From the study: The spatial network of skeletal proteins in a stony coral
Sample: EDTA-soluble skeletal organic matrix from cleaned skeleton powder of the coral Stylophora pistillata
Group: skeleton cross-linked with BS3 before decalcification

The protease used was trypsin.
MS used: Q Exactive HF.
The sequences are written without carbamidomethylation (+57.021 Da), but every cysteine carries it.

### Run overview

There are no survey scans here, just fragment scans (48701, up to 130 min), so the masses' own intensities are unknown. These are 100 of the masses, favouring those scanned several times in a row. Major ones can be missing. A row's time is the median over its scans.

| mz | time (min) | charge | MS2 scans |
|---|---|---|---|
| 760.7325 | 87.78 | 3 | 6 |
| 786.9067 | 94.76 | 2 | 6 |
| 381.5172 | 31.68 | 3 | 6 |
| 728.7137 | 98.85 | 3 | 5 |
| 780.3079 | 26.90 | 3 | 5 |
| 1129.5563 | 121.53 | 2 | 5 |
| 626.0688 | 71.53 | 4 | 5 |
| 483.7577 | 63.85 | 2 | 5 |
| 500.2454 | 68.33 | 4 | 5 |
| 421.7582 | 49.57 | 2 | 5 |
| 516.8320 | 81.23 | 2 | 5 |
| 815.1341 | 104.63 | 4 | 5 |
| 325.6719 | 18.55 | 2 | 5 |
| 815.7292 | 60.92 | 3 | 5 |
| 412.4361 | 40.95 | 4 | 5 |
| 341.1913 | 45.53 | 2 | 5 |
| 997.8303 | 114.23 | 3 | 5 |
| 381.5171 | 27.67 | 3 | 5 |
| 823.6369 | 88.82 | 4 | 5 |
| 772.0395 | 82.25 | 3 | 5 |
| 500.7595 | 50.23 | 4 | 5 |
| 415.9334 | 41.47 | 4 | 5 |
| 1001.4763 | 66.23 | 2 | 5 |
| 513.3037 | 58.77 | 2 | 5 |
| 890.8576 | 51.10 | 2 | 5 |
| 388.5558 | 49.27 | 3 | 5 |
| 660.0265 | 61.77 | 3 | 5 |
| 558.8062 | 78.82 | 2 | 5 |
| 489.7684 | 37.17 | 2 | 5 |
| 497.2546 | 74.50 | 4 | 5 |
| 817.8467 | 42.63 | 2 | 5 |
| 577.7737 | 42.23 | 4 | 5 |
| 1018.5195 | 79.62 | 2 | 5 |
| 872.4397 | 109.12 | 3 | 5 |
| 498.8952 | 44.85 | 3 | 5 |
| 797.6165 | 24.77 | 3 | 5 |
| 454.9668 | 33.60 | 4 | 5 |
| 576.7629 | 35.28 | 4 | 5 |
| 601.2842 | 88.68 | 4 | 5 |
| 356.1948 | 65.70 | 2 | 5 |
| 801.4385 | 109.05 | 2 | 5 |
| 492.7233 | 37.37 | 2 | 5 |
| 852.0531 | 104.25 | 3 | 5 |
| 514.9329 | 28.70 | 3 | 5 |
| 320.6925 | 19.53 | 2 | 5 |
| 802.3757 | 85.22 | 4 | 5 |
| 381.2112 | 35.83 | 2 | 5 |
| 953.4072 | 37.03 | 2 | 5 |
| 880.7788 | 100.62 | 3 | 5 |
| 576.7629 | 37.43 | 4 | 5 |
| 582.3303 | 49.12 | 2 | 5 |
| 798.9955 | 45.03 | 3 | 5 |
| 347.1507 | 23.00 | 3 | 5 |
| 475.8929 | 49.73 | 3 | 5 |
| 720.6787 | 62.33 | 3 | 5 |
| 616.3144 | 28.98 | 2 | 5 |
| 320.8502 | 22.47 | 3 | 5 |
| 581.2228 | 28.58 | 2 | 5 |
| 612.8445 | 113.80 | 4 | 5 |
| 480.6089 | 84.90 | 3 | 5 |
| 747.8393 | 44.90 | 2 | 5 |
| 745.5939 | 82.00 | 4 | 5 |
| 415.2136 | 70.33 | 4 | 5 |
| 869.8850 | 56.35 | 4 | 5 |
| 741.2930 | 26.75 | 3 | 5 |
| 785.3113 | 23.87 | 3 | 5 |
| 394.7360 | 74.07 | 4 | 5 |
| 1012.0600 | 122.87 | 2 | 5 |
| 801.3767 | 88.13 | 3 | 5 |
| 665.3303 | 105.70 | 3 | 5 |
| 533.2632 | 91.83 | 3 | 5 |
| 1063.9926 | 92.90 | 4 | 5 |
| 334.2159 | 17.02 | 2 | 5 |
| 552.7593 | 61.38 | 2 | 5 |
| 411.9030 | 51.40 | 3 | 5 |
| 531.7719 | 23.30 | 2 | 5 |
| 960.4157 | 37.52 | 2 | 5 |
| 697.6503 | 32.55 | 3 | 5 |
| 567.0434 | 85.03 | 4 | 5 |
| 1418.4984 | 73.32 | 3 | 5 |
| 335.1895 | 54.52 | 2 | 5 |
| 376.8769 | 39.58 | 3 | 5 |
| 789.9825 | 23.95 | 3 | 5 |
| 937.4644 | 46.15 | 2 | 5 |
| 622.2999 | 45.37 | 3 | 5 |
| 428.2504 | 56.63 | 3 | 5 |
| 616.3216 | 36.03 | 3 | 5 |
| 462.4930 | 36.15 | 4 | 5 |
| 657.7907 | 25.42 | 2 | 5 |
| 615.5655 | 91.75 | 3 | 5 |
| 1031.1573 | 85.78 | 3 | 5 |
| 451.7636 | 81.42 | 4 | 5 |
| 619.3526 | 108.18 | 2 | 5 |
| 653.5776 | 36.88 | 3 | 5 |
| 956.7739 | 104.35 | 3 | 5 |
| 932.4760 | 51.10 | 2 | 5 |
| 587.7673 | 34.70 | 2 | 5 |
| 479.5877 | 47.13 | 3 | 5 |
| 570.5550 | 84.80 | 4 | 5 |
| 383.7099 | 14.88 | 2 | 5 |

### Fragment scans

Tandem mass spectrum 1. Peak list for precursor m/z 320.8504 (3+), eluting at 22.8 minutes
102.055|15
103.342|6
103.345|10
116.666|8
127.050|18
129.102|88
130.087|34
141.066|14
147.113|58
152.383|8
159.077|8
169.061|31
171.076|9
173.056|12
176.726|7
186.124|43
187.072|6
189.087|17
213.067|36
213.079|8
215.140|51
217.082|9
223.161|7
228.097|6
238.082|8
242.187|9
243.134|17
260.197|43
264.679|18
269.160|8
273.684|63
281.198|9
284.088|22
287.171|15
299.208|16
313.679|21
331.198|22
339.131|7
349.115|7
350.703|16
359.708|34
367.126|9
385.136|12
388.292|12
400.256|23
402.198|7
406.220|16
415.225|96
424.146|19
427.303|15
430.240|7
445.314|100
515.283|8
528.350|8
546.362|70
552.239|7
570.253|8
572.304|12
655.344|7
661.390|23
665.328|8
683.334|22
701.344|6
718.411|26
ID: IEGN[+0.9840]TGKIK
Confidence: 99%
Annotation: 147.113 y1 | 260.197 y2 | 388.292 y3 | 445.314 y4 | 223.161 y4++ | 546.362 y5 | 273.684 y5++ | 661.390 y6 | 331.198 y6++ | 718.411 y7 | 359.708 y7++ | 243.134 b2 | 701.344 b7 | 129.102 y1-H2O | 130.087 y1-NH3 | 242.187 y2-H2O | 427.303 y4-H2O | 528.350 y5-H2O | 264.679 y5-H2O++ | 350.703 y7-H2O++ | 415.225 y8-H2O++ | 683.334 b7-H2O | 215.140 a2 | 141.066 internal-TG-H2O | 159.077 internal-TG | 169.061 internal-EG-H2O | 173.056 internal-GN[+0.9840] | 186.124 internal-GK | 187.072 internal-EG | 189.087 internal-N[+0.9840]T-CO | 217.082 internal-N[+0.9840]T | 269.160 internal-TGK-H2O | 287.171 internal-TGK | 299.208 internal-GKI | 400.256 internal-TGKI | 402.198 internal-N[+0.9840]TGK | 102.055 imm E

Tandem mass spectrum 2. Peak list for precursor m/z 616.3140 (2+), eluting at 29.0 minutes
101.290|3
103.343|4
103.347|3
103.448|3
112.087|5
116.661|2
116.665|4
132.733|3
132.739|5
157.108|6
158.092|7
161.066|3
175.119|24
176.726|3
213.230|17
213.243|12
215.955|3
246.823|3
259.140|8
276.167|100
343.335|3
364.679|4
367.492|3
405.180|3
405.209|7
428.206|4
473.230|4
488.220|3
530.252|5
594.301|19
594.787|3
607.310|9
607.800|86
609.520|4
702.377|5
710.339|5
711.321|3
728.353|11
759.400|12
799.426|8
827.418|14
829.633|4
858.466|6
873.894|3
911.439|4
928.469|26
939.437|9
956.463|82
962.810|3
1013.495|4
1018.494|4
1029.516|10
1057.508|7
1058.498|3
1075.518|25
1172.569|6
ID: RGCVGPTVETR
Confidence: 99%
Annotation: 175.119 y1 | 276.167 y2 | 405.209 y3 | 702.377 y6 | 759.400 y7 | 858.466 y8 | 1018.494 y9 | 1075.518 y10 | 473.230 b4 | 530.252 b5 | 728.353 b7 | 364.679 b7++ | 827.418 b8 | 956.463 b9 | 1057.508 b10 | 157.108 y1-H2O | 158.092 y1-NH3 | 259.140 y2-NH3 | 1058.498 y10-NH3 | 710.339 b7-H2O | 711.321 b7-NH3 | 939.437 b9-NH3 | 799.426 a8 | 928.469 a9 | 1029.516 a10 | 607.310 precursor-H2O++ | 607.800 precursor-NH3++ | 112.087 imm R-NH3

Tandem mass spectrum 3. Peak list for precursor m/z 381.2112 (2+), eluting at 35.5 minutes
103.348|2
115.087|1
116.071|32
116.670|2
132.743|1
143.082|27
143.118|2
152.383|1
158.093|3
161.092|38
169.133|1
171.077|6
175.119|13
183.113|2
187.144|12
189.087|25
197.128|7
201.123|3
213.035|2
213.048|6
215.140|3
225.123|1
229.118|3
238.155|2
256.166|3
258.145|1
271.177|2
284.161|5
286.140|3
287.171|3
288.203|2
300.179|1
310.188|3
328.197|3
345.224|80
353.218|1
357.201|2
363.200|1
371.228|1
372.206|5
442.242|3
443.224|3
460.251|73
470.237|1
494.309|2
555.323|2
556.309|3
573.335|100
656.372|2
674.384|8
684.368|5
ID: STLDGIR
Confidence: 65%
Could also be: STIDGLR (prob. 30%)
Annotation, assuming the first: 175.119 y1 | 288.203 y2 | 345.224 y3 | 460.251 y4 | 573.335 y5 | 287.171 y5++ | 674.384 y6 | 189.087 b2 | 158.093 y1-NH3 | 271.177 y2-NH3 | 328.197 y3-NH3 | 442.242 y4-H2O | 443.224 y4-NH3 | 555.323 y5-H2O | 556.309 y5-NH3 | 656.372 y6-H2O | 171.077 b2-H2O | 284.161 b3-H2O | 161.092 a2 | 372.206 precursor-H2O++ | 187.144 internal-TL-CO | 197.128 internal-TL-H2O | 201.123 internal-LD-CO | 215.140 internal-TL | 229.118 internal-LD | 286.140 internal-LDG

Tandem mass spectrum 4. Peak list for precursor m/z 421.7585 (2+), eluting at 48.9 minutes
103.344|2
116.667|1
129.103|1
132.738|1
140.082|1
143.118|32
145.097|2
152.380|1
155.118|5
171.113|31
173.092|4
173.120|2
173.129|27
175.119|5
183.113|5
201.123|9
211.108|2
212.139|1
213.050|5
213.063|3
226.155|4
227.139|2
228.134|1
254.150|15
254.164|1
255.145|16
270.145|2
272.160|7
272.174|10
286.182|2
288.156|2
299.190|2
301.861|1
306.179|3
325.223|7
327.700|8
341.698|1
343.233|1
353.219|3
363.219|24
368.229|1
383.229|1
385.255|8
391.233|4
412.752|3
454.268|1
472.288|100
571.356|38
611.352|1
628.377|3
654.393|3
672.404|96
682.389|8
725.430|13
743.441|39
ID: VATVSLPR
Confidence: 99%
Annotation: 175.119 y1 | 272.174 y2 | 385.255 y3 | 472.288 y4 | 286.182 y5++ | 672.404 y6 | 743.441 y7 | 171.113 b2 | 272.160 b3 | 255.145 y2-NH3 | 368.229 y3-NH3 | 228.134 y4-NH3++ | 654.393 y6-H2O | 327.700 y6-H2O++ | 725.430 y7-H2O | 363.219 y7-H2O++ | 254.150 b3-H2O | 353.219 b4-H2O | 143.118 a2 | 412.752 precursor-H2O++ | 145.097 internal-AT-CO | 173.092 internal-AT | 173.129 internal-TV-CO | 183.113 internal-TV-H2O | 201.123 internal-TV | 270.145 internal-TVS-H2O | 288.156 internal-TVS

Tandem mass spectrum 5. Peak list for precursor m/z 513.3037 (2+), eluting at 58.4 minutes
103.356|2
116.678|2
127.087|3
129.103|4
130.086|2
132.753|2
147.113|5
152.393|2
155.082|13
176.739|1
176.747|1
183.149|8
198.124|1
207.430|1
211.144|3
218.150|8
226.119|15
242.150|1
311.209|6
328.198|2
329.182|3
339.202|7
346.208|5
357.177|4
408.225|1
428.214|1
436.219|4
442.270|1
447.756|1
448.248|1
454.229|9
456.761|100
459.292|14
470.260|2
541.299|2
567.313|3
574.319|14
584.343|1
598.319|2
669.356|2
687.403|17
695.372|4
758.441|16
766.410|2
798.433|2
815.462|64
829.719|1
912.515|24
ID: IPGAIDLQAK
Confidence: 99%
Annotation: 147.113 y1 | 218.150 y2 | 346.208 y3 | 459.292 y4 | 574.319 y5 | 687.403 y6 | 758.441 y7 | 815.462 y8 | 912.515 y9 | 456.761 y9++ | 211.144 b2 | 339.202 b4 | 567.313 b6 | 129.103 y1-H2O | 130.086 y1-NH3 | 328.198 y3-H2O | 329.182 y3-NH3 | 442.270 y4-NH3 | 798.433 y8-NH3 | 447.756 y9-H2O++ | 448.248 y9-NH3++ | 183.149 a2 | 311.209 a4 | 127.087 internal-PG-CO | 155.082 internal-PG | 226.119 internal-PGA | 242.150 internal-LQ | 357.177 internal-DLQ | 428.214 internal-DLQA | 454.229 internal-PGAID | 470.260 internal-IDLQ

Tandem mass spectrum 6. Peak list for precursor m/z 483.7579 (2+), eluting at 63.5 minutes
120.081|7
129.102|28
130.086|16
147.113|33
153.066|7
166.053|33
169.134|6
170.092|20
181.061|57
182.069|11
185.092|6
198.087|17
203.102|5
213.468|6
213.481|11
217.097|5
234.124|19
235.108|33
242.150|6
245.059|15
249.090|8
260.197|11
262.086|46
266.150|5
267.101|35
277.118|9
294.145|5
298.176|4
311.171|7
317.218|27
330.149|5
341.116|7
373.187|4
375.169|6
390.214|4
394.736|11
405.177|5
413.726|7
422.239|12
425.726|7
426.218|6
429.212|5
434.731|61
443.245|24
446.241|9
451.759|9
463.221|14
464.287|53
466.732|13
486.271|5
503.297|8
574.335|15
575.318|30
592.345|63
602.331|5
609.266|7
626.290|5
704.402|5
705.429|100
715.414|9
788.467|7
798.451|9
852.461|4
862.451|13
ID: NM[+15.9949]LQFGLK
Confidence: 99%
Annotation: 147.113 y1 | 260.197 y2 | 317.218 y3 | 464.287 y4 | 592.345 y5 | 705.429 y6 | 852.461 y7 | 262.086 b2 | 375.169 b3 | 129.102 y1-H2O | 130.086 y1-NH3 | 575.318 y5-NH3 | 788.467 y7-CH4SO | 198.087 b2-CH4SO | 245.059 b2-NH3 | 311.171 b3-CH4SO | 451.759 precursor-CH4SO++ | 446.241 internal-LQFG | 120.081 imm F

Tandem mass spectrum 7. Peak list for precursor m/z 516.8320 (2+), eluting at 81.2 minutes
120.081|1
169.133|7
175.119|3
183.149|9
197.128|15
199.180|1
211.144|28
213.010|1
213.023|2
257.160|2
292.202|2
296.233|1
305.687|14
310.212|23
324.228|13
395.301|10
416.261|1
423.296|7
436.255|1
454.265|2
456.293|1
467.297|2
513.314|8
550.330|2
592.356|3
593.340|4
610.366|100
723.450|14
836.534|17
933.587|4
ID: VPLIPPGALR
Confidence: 99%
Annotation: 175.119 y1 | 416.261 y4 | 513.314 y5 | 257.160 y5++ | 610.366 y6 | 305.687 y6++ | 723.450 y7 | 836.534 y8 | 933.587 y9 | 467.297 y9++ | 197.128 b2 | 310.212 b3 | 423.296 b4 | 593.340 y6-NH3 | 292.202 b3-H2O | 169.133 a2 | 395.301 a4 | 183.149 internal-PL-CO | 211.144 internal-PL | 324.228 internal-PLI | 436.255 internal-PPGAL

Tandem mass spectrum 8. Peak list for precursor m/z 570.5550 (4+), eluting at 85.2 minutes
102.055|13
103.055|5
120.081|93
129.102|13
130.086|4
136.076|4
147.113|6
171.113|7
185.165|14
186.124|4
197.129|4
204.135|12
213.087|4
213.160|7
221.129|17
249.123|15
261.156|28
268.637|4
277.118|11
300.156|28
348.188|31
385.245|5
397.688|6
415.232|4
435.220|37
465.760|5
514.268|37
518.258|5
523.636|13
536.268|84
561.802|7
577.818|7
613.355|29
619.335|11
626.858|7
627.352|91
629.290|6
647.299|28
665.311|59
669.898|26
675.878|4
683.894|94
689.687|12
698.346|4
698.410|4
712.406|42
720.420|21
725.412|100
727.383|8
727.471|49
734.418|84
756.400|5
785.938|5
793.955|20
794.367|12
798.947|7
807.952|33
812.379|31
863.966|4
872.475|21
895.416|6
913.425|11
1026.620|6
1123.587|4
ID: VLTGRNDRDLILTFETSSGGK
Confidence: 99%
Annotation: 147.113 y1 | 204.135 y2 | 261.156 y3 | 348.188 y4 | 435.220 y5 | 536.268 y6 | 268.637 y6++ | 665.311 y7 | 812.379 y8 | 913.425 y9 | 689.687 y19+++ | 727.383 y20+++ | 213.160 b2 | 756.400 b7 | 514.268 b9++ | 627.352 b11++ | 683.894 b12++ | 734.418 b13++ | 807.952 b14++ | 872.475 b15++ | 129.102 y1-H2O | 130.086 y1-NH3 | 186.124 y2-H2O | 518.258 y6-H2O | 647.299 y7-H2O | 794.367 y8-H2O | 397.688 y8-H2O++ | 895.416 y9-H2O | 1123.587 b10-NH3 | 561.802 b10-H2O++ | 725.412 b13-H2O++ | 798.947 b14-H2O++ | 863.966 b15-NH3++ | 185.165 a2 | 221.129 internal-TF-CO | 249.123 internal-TF | 277.118 internal-FE | 102.055 imm E | 120.081 imm F

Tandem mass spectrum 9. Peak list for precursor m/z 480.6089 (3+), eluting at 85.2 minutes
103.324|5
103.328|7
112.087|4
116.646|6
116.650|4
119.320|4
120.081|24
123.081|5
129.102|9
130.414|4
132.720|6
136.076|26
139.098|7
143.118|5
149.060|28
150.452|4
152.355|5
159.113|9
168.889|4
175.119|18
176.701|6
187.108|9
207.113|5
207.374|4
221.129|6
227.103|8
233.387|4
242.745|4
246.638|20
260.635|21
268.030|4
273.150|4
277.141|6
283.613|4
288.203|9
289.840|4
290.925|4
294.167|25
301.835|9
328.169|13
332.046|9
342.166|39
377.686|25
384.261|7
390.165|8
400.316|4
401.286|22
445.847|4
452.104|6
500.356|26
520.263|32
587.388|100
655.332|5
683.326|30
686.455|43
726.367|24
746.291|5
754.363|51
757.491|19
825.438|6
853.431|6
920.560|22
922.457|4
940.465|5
ID: RHPEYAVSVLLR
Confidence: 99%
Annotation: 175.119 y1 | 288.203 y2 | 401.286 y3 | 500.356 y4 | 587.388 y5 | 686.455 y6 | 757.491 y7 | 920.560 y8 | 294.167 b2 | 520.263 b4 | 260.635 b4++ | 683.326 b5 | 342.166 b5++ | 754.363 b6 | 377.686 b6++ | 853.431 b7 | 940.465 b8 | 384.261 y3-NH3 | 277.141 b2-NH3 | 187.108 b3-H2O++ | 922.457 b8-H2O | 655.332 a5 | 726.367 a6 | 825.438 a7 | 227.103 internal-PE | 390.165 internal-PEY | 112.087 imm R-NH3 | 136.076 imm Y

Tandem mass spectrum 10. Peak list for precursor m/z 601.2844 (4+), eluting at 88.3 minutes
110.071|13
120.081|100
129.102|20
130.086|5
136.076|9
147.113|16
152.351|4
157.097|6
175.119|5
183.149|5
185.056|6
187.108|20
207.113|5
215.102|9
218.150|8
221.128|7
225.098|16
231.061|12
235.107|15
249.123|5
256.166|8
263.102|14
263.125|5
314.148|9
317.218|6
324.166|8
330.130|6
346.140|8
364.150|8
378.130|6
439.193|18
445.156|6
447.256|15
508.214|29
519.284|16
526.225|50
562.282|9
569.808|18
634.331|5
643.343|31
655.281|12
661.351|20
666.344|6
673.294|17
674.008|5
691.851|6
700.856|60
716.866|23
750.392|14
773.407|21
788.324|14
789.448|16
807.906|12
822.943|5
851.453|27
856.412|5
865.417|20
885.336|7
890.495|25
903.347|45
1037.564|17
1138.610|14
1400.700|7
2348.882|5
ID: HSVDSFDDVDFTFTKVDTQAK
Confidence: 99%
Annotation: 147.113 y1 | 218.150 y2 | 447.256 y4 | 562.282 y5 | 661.351 y6 | 789.448 y7 | 890.495 y8 | 1037.564 y9 | 519.284 y9++ | 1138.610 y10 | 569.808 y10++ | 643.343 y11++ | 1400.700 y12 | 700.856 y12++ | 750.392 y13++ | 807.906 y14++ | 865.417 y15++ | 225.098 b2 | 324.166 b3 | 439.193 b4 | 526.225 b5 | 673.294 b6 | 788.324 b7 | 903.347 b8 | 129.102 y1-H2O | 130.086 y1-NH3 | 634.331 y11-H2O++ | 691.851 y12-H2O++ | 856.412 y15-H2O++ | 508.214 b5-H2O | 655.281 b6-H2O | 885.336 b8-H2O | 187.108 internal-SV | 207.113 internal-SF-CO | 215.102 internal-VD | 221.128 internal-FT-CO | 231.061 internal-DD | 235.107 internal-SF | 249.123 internal-FT | 263.102 internal-FD | 330.130 internal-DDV | 346.140 internal-DFT-H2O | 364.150 internal-DFT | 378.130 internal-FDD | 445.156 internal-DDVD | 110.071 imm H | 120.081 imm F

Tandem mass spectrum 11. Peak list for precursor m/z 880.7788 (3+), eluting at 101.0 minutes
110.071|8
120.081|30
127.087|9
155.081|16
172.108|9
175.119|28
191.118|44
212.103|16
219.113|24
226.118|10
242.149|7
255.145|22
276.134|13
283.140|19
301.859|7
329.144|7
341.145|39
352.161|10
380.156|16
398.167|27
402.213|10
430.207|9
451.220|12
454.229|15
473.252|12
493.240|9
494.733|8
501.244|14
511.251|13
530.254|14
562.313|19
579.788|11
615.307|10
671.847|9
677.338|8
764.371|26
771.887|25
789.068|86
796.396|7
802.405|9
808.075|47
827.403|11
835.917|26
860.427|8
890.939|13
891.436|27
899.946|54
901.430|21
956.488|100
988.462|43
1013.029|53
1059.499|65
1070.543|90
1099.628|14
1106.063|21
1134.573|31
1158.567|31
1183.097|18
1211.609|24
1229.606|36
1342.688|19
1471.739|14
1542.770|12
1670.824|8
ID: AFGPGADILQQAELAVASHSDCVKR
Confidence: 99%
Annotation: 175.119 y1 | 562.313 y4 | 677.338 y5 | 764.371 y6 | 901.430 y7 | 451.220 y7++ | 988.462 y8 | 494.733 y8++ | 1059.499 y9 | 530.254 y9++ | 1158.567 y10 | 579.788 y10++ | 1229.606 y11 | 615.307 y11++ | 1342.688 y12 | 671.847 y12++ | 1471.739 y13 | 1542.770 y14 | 771.887 y14++ | 1670.824 y15 | 835.917 y15++ | 899.946 y16++ | 956.488 y17++ | 1013.029 y18++ | 1070.543 y19++ | 1106.063 y20++ | 1134.573 y21++ | 1183.097 y22++ | 789.068 y22+++ | 1211.609 y23++ | 808.075 y23+++ | 219.113 b2 | 276.134 b3 | 430.207 b5 | 501.244 b6 | 827.403 y15-NH3++ | 890.939 y16-H2O++ | 891.436 y16-NH3++ | 191.118 a2 | 402.213 a5 | 473.252 a6 | 127.087 internal-GP-CO | 155.081 internal-GP | 212.103 internal-GPG | 226.118 internal-PGA | 242.149 internal-LQ | 283.140 internal-GPGA | 329.144 internal-QAE | 341.145 internal-PGAD | 454.229 internal-PGADI | 110.071 imm H | 120.081 imm F

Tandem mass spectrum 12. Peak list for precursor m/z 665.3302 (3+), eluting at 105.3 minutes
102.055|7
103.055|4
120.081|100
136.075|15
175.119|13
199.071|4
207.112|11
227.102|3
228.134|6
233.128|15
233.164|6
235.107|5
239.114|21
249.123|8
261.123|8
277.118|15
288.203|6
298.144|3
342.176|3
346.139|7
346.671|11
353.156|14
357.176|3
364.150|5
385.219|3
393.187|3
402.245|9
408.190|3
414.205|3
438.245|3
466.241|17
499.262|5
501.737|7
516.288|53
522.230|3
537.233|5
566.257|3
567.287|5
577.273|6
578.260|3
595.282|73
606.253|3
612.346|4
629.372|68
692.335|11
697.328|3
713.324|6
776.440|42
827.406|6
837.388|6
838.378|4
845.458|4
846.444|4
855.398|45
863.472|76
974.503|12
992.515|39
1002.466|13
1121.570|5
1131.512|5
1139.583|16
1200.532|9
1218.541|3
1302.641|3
ID: THNLEPYFESFINNLR
Confidence: 99%
Annotation: 175.119 y1 | 288.203 y2 | 402.245 y3 | 516.288 y4 | 629.372 y5 | 776.440 y6 | 863.472 y7 | 992.515 y8 | 1139.583 y9 | 1302.641 y10 | 239.114 b2 | 353.156 b3 | 466.241 b4 | 595.282 b5 | 298.144 b5++ | 692.335 b6 | 346.671 b6++ | 855.398 b7 | 1002.466 b8 | 501.737 b8++ | 1131.512 b9 | 566.257 b9++ | 1218.541 b10 | 385.219 y3-NH3 | 499.262 y4-NH3 | 612.346 y5-NH3 | 845.458 y7-H2O | 846.444 y7-NH3 | 974.503 y8-H2O | 1121.570 y9-H2O | 577.273 b5-H2O | 578.260 b5-NH3 | 837.388 b7-H2O | 838.378 b7-NH3 | 1200.532 b10-H2O | 438.245 a4 | 567.287 a5 | 827.406 a7 | 207.112 internal-SF-CO | 227.102 internal-EP | 228.134 internal-NL | 233.128 internal-PY-CO | 235.107 internal-SF | 249.123 internal-FE-CO | 261.123 internal-PY | 277.118 internal-FE | 342.176 internal-INN | 346.139 internal-FES-H2O | 357.176 internal-NLE | 364.150 internal-FES | 408.190 internal-PYF | 537.233 internal-EPYF | 102.055 imm E | 120.081 imm F | 136.075 imm Y

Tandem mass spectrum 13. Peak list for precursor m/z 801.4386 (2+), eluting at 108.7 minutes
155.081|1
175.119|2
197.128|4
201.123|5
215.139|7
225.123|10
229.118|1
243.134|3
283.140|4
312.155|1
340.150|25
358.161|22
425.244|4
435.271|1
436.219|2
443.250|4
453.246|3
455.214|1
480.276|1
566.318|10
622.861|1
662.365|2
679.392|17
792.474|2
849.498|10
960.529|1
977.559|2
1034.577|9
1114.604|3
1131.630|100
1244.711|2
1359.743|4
ID: EIDIPGQGLPFFLR
Confidence: 99%
Annotation: 175.119 y1 | 435.271 y3 | 679.392 y5 | 792.474 y6 | 849.498 y7 | 977.559 y8 | 1034.577 y9 | 1131.630 y10 | 566.318 y10++ | 1244.711 y11 | 622.861 y11++ | 1359.743 y12 | 243.134 b2 | 358.161 b3 | 662.365 y5-NH3 | 960.529 y8-NH3 | 1114.604 y10-NH3 | 225.123 b2-H2O | 340.150 b3-H2O | 215.139 a2 | 155.081 internal-PG | 201.123 internal-ID-CO | 229.118 internal-ID | 283.140 internal-PGQ | 453.246 internal-PGQGL

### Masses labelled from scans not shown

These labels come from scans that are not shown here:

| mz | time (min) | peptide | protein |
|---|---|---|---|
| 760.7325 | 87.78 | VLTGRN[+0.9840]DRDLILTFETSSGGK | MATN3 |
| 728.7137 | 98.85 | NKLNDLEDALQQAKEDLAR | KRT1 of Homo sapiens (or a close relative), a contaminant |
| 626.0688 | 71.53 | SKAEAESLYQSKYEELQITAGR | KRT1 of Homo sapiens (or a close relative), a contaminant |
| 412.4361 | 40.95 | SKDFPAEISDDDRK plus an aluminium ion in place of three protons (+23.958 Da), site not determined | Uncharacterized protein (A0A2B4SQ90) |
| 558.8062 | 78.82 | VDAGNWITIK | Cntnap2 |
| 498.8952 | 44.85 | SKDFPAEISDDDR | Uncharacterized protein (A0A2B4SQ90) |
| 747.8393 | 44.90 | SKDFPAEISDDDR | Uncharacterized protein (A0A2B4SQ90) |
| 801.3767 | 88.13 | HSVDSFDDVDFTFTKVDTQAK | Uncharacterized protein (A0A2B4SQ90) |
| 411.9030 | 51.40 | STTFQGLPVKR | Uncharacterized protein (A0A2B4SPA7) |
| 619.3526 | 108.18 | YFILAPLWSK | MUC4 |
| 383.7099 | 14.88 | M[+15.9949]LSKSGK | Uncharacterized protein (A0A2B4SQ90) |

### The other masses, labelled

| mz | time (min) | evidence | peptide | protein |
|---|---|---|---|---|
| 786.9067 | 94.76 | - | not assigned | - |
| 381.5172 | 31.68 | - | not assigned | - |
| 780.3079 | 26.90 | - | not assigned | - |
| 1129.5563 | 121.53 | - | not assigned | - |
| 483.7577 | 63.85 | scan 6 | NM[+15.9949]LQFGLK | Cntnap2 |
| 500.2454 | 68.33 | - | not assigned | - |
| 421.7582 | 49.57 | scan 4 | VATVSLPR | Trypsin (P00761) of Sus scrofa, a contaminant |
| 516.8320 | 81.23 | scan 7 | VPLIPPGALR | Uncharacterized protein (A0A2B4RH34) |
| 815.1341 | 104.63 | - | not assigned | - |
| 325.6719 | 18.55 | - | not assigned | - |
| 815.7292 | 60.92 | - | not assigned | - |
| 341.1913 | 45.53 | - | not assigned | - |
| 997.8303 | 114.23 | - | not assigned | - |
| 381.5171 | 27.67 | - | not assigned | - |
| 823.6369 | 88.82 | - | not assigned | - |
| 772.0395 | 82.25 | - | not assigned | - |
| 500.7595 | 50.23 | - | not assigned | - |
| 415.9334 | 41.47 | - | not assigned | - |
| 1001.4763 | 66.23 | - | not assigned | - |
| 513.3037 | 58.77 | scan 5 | IPGAIDLQAK | HMCN1 |
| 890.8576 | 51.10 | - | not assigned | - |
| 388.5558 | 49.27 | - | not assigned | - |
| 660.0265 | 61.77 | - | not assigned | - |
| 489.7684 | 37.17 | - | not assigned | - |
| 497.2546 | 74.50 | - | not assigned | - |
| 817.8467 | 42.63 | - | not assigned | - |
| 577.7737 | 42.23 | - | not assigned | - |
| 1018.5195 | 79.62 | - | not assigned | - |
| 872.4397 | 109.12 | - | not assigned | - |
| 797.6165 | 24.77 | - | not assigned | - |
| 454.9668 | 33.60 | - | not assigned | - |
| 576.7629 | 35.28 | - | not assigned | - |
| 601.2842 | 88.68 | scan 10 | HSVDSFDDVDFTFTKVDTQAK | Uncharacterized protein (A0A2B4SQ90) |
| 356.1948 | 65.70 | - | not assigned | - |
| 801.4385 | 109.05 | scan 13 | EIDIPGQGLPFFLR | MUC4 |
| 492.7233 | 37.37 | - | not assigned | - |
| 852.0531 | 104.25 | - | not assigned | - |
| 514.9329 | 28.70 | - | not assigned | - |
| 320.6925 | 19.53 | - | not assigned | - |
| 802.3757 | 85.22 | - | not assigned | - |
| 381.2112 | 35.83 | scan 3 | STLDGIR (I or L uncertain) | Uncharacterized protein (A0A2B4SRX6) |
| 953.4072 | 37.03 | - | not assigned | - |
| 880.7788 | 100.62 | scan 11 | AFGPGADILQQAELAVASHSDCVKR | TMPRSS9 |
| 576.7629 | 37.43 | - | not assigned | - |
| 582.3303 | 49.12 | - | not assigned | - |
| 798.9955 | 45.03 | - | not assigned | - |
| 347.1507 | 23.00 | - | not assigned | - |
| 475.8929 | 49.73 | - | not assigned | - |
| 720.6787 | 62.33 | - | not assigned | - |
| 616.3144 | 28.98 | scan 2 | RGCVGPTVETR | Thrombospondin-like protein (M1TA62) |
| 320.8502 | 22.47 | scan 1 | IEGN[+0.9840]TGKIK | Uncharacterized protein (A0A2B4SPA7) |
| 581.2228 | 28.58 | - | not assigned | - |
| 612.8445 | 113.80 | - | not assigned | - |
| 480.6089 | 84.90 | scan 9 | RHPEYAVSVLLR | ALB of Bos taurus, a contaminant |
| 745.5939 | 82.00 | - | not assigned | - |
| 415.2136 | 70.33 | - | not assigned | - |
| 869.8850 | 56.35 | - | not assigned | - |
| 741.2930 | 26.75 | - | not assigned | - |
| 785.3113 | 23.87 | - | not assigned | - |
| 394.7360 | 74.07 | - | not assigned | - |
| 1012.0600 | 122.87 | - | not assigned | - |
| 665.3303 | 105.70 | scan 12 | THNLEPYFESFINNLR | KRT1 of Homo sapiens (or a close relative), a contaminant |
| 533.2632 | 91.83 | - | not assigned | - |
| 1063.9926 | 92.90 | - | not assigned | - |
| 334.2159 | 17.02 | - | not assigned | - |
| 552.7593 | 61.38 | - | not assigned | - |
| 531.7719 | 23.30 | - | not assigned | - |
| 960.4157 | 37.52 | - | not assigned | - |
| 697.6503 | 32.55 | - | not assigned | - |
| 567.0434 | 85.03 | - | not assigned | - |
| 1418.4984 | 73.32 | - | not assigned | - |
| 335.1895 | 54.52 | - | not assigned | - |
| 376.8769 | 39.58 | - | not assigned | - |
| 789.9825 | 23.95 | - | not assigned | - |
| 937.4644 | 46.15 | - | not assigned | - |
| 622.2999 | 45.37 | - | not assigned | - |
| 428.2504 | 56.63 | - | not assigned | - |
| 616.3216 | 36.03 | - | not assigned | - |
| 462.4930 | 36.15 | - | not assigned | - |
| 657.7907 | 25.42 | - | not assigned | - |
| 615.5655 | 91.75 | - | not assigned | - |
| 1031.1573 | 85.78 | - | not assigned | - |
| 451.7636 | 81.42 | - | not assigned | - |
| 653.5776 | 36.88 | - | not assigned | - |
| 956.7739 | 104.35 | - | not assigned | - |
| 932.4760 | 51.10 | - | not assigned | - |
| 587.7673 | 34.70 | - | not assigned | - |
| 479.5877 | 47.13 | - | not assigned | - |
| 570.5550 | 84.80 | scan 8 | VLTGRNDRDLILTFETSSGGK | MATN3 |

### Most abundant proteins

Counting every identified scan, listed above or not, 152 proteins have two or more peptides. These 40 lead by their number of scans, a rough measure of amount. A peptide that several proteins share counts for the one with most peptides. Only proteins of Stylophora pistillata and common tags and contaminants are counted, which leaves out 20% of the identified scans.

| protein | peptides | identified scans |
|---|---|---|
| Uncharacterized protein (AWC38_SpisGene4534, A0A2B4SQ90) | 63 | 584 |
| Hemicentin-1 (HMCN1, A0A2B4SKM3) | 68 | 277 |
| Protocadherin Fat 4 (FAT4, A0A2B4T2G2) | 115 | 273 |
| MAM and LDL-receptor class A domain-containing protein 1 (MALRD1, A0A2B4S394) | 108 | 179 |
| Albumin (ALB, P02769, Bos taurus), a common contaminant | 58 | 176 |
| carbonic anhydrase (CA2, C0IX24) | 40 | 165 |
| Keratin, type II cytoskeletal 1 (KRT1, P04264, Homo sapiens), a common contaminant | 43 | 130 |
| Contactin-associated protein-like 2 (Cntnap2, A0A2B4SVV2) | 39 | 125 |
| Keratin, type I cytoskeletal 10 (KRT10, P13645, Homo sapiens), a common contaminant | 42 | 111 |
| Mucin-4 (MUC4, A0A2B4RR96) | 25 | 100 |
| Matrilin-3 (MATN3, A0A2B4SV97) | 18 | 100 |
| Keratin, type II cytoskeletal 2 epidermal (KRT2, P35908, Homo sapiens), a common contaminant | 46 | 99 |
| Uncharacterized protein (AWC38_SpisGene4292, A0A2B4SPA7) | 31 | 90 |
| Transmembrane protease serine 9 (TMPRSS9, A0A2B4SA38) | 24 | 90 |
| Vitellogenin (AWC38_SpisGene2954, A0A2B4SSW5) | 39 | 82 |
| Keratin, type I cytoskeletal 9 (KRT9, P35527, Homo sapiens), a common contaminant | 25 | 54 |
| Sushi domain-containing protein (M1TA67) | 7 | 41 |
| Collagen alpha-6(VI) chain (COL6A6, A0A2B4SLF6) | 23 | 39 |
| Uncharacterized protein (AWC38_SpisGene3547, A0A2B4SRX6) | 12 | 35 |
| Thrombospondin-like protein (M1TA62) | 7 | 35 |
| Disintegrin and metalloproteinase domain-containing protein 9 (ADAM9, A0A2B4RAW4) | 22 | 32 |
| CUB and zona pellucida-like domain-containing protein 1 (CUZD1, A0A2B4REH0) | 8 | 32 |
| C3/C5 convertase (C3, A0A2B4SDG2) | 23 | 31 |
| UPF0577 protein KIAA1324-like (AWC38_SpisGene5271, A0A2B4SJ47) | 20 | 27 |
| Protein dachsous (ds, A0A2B4RUG8) | 18 | 24 |
| Frizzled-4 (Fzd4, A0A2B4SXW0) | 16 | 24 |
| Uncharacterized protein (AWC38_SpisGene13927, A0A2B4RVF2) | 10 | 24 |
| Apolipophorin (2, A0A2B4RUI0) | 18 | 23 |
| Deoxyribonuclease gamma (DNASE1L3, A0A2B4STH0) | 9 | 22 |
| Uncharacterized protein (AWC38_SpisGene19252, A0A2B4RH34) | 6 | 22 |
| Mammalian ependymin-related protein 1 (EPDR1, A0A2B4S3F7) | 6 | 21 |
| Transferrin-like domain-containing protein (M1RYK5) | 14 | 20 |
| Calsyntenin-2 (CLSTN2, A0A2B4S5H8) | 12 | 20 |
| Hemicentin-like protein (g11674, M1HHN9) | 7 | 20 |
| Polycystic kidney disease protein 1-like 1 (PKD1L1, A0A2B4SPA5) | 17 | 19 |
| Prolow-density lipoprotein receptor-related protein 1 (Lrp1, A0A2B4SF45) | 15 | 19 |
| Keratin, type II cytoskeletal 5 (KRT5, P13647, Homo sapiens), a common contaminant | 14 | 19 |
| Neural cell adhesion molecule 1 (Ncam1, A0A2B4S6H3) | 9 | 19 |
| Hemicentin-1 (HMCN1, A0A2B4S520) | 7 | 16 |
| Inactive pancreatic lipase-related protein 1 (Pnliprp1, A0A2B4SNE4) | 6 | 16 |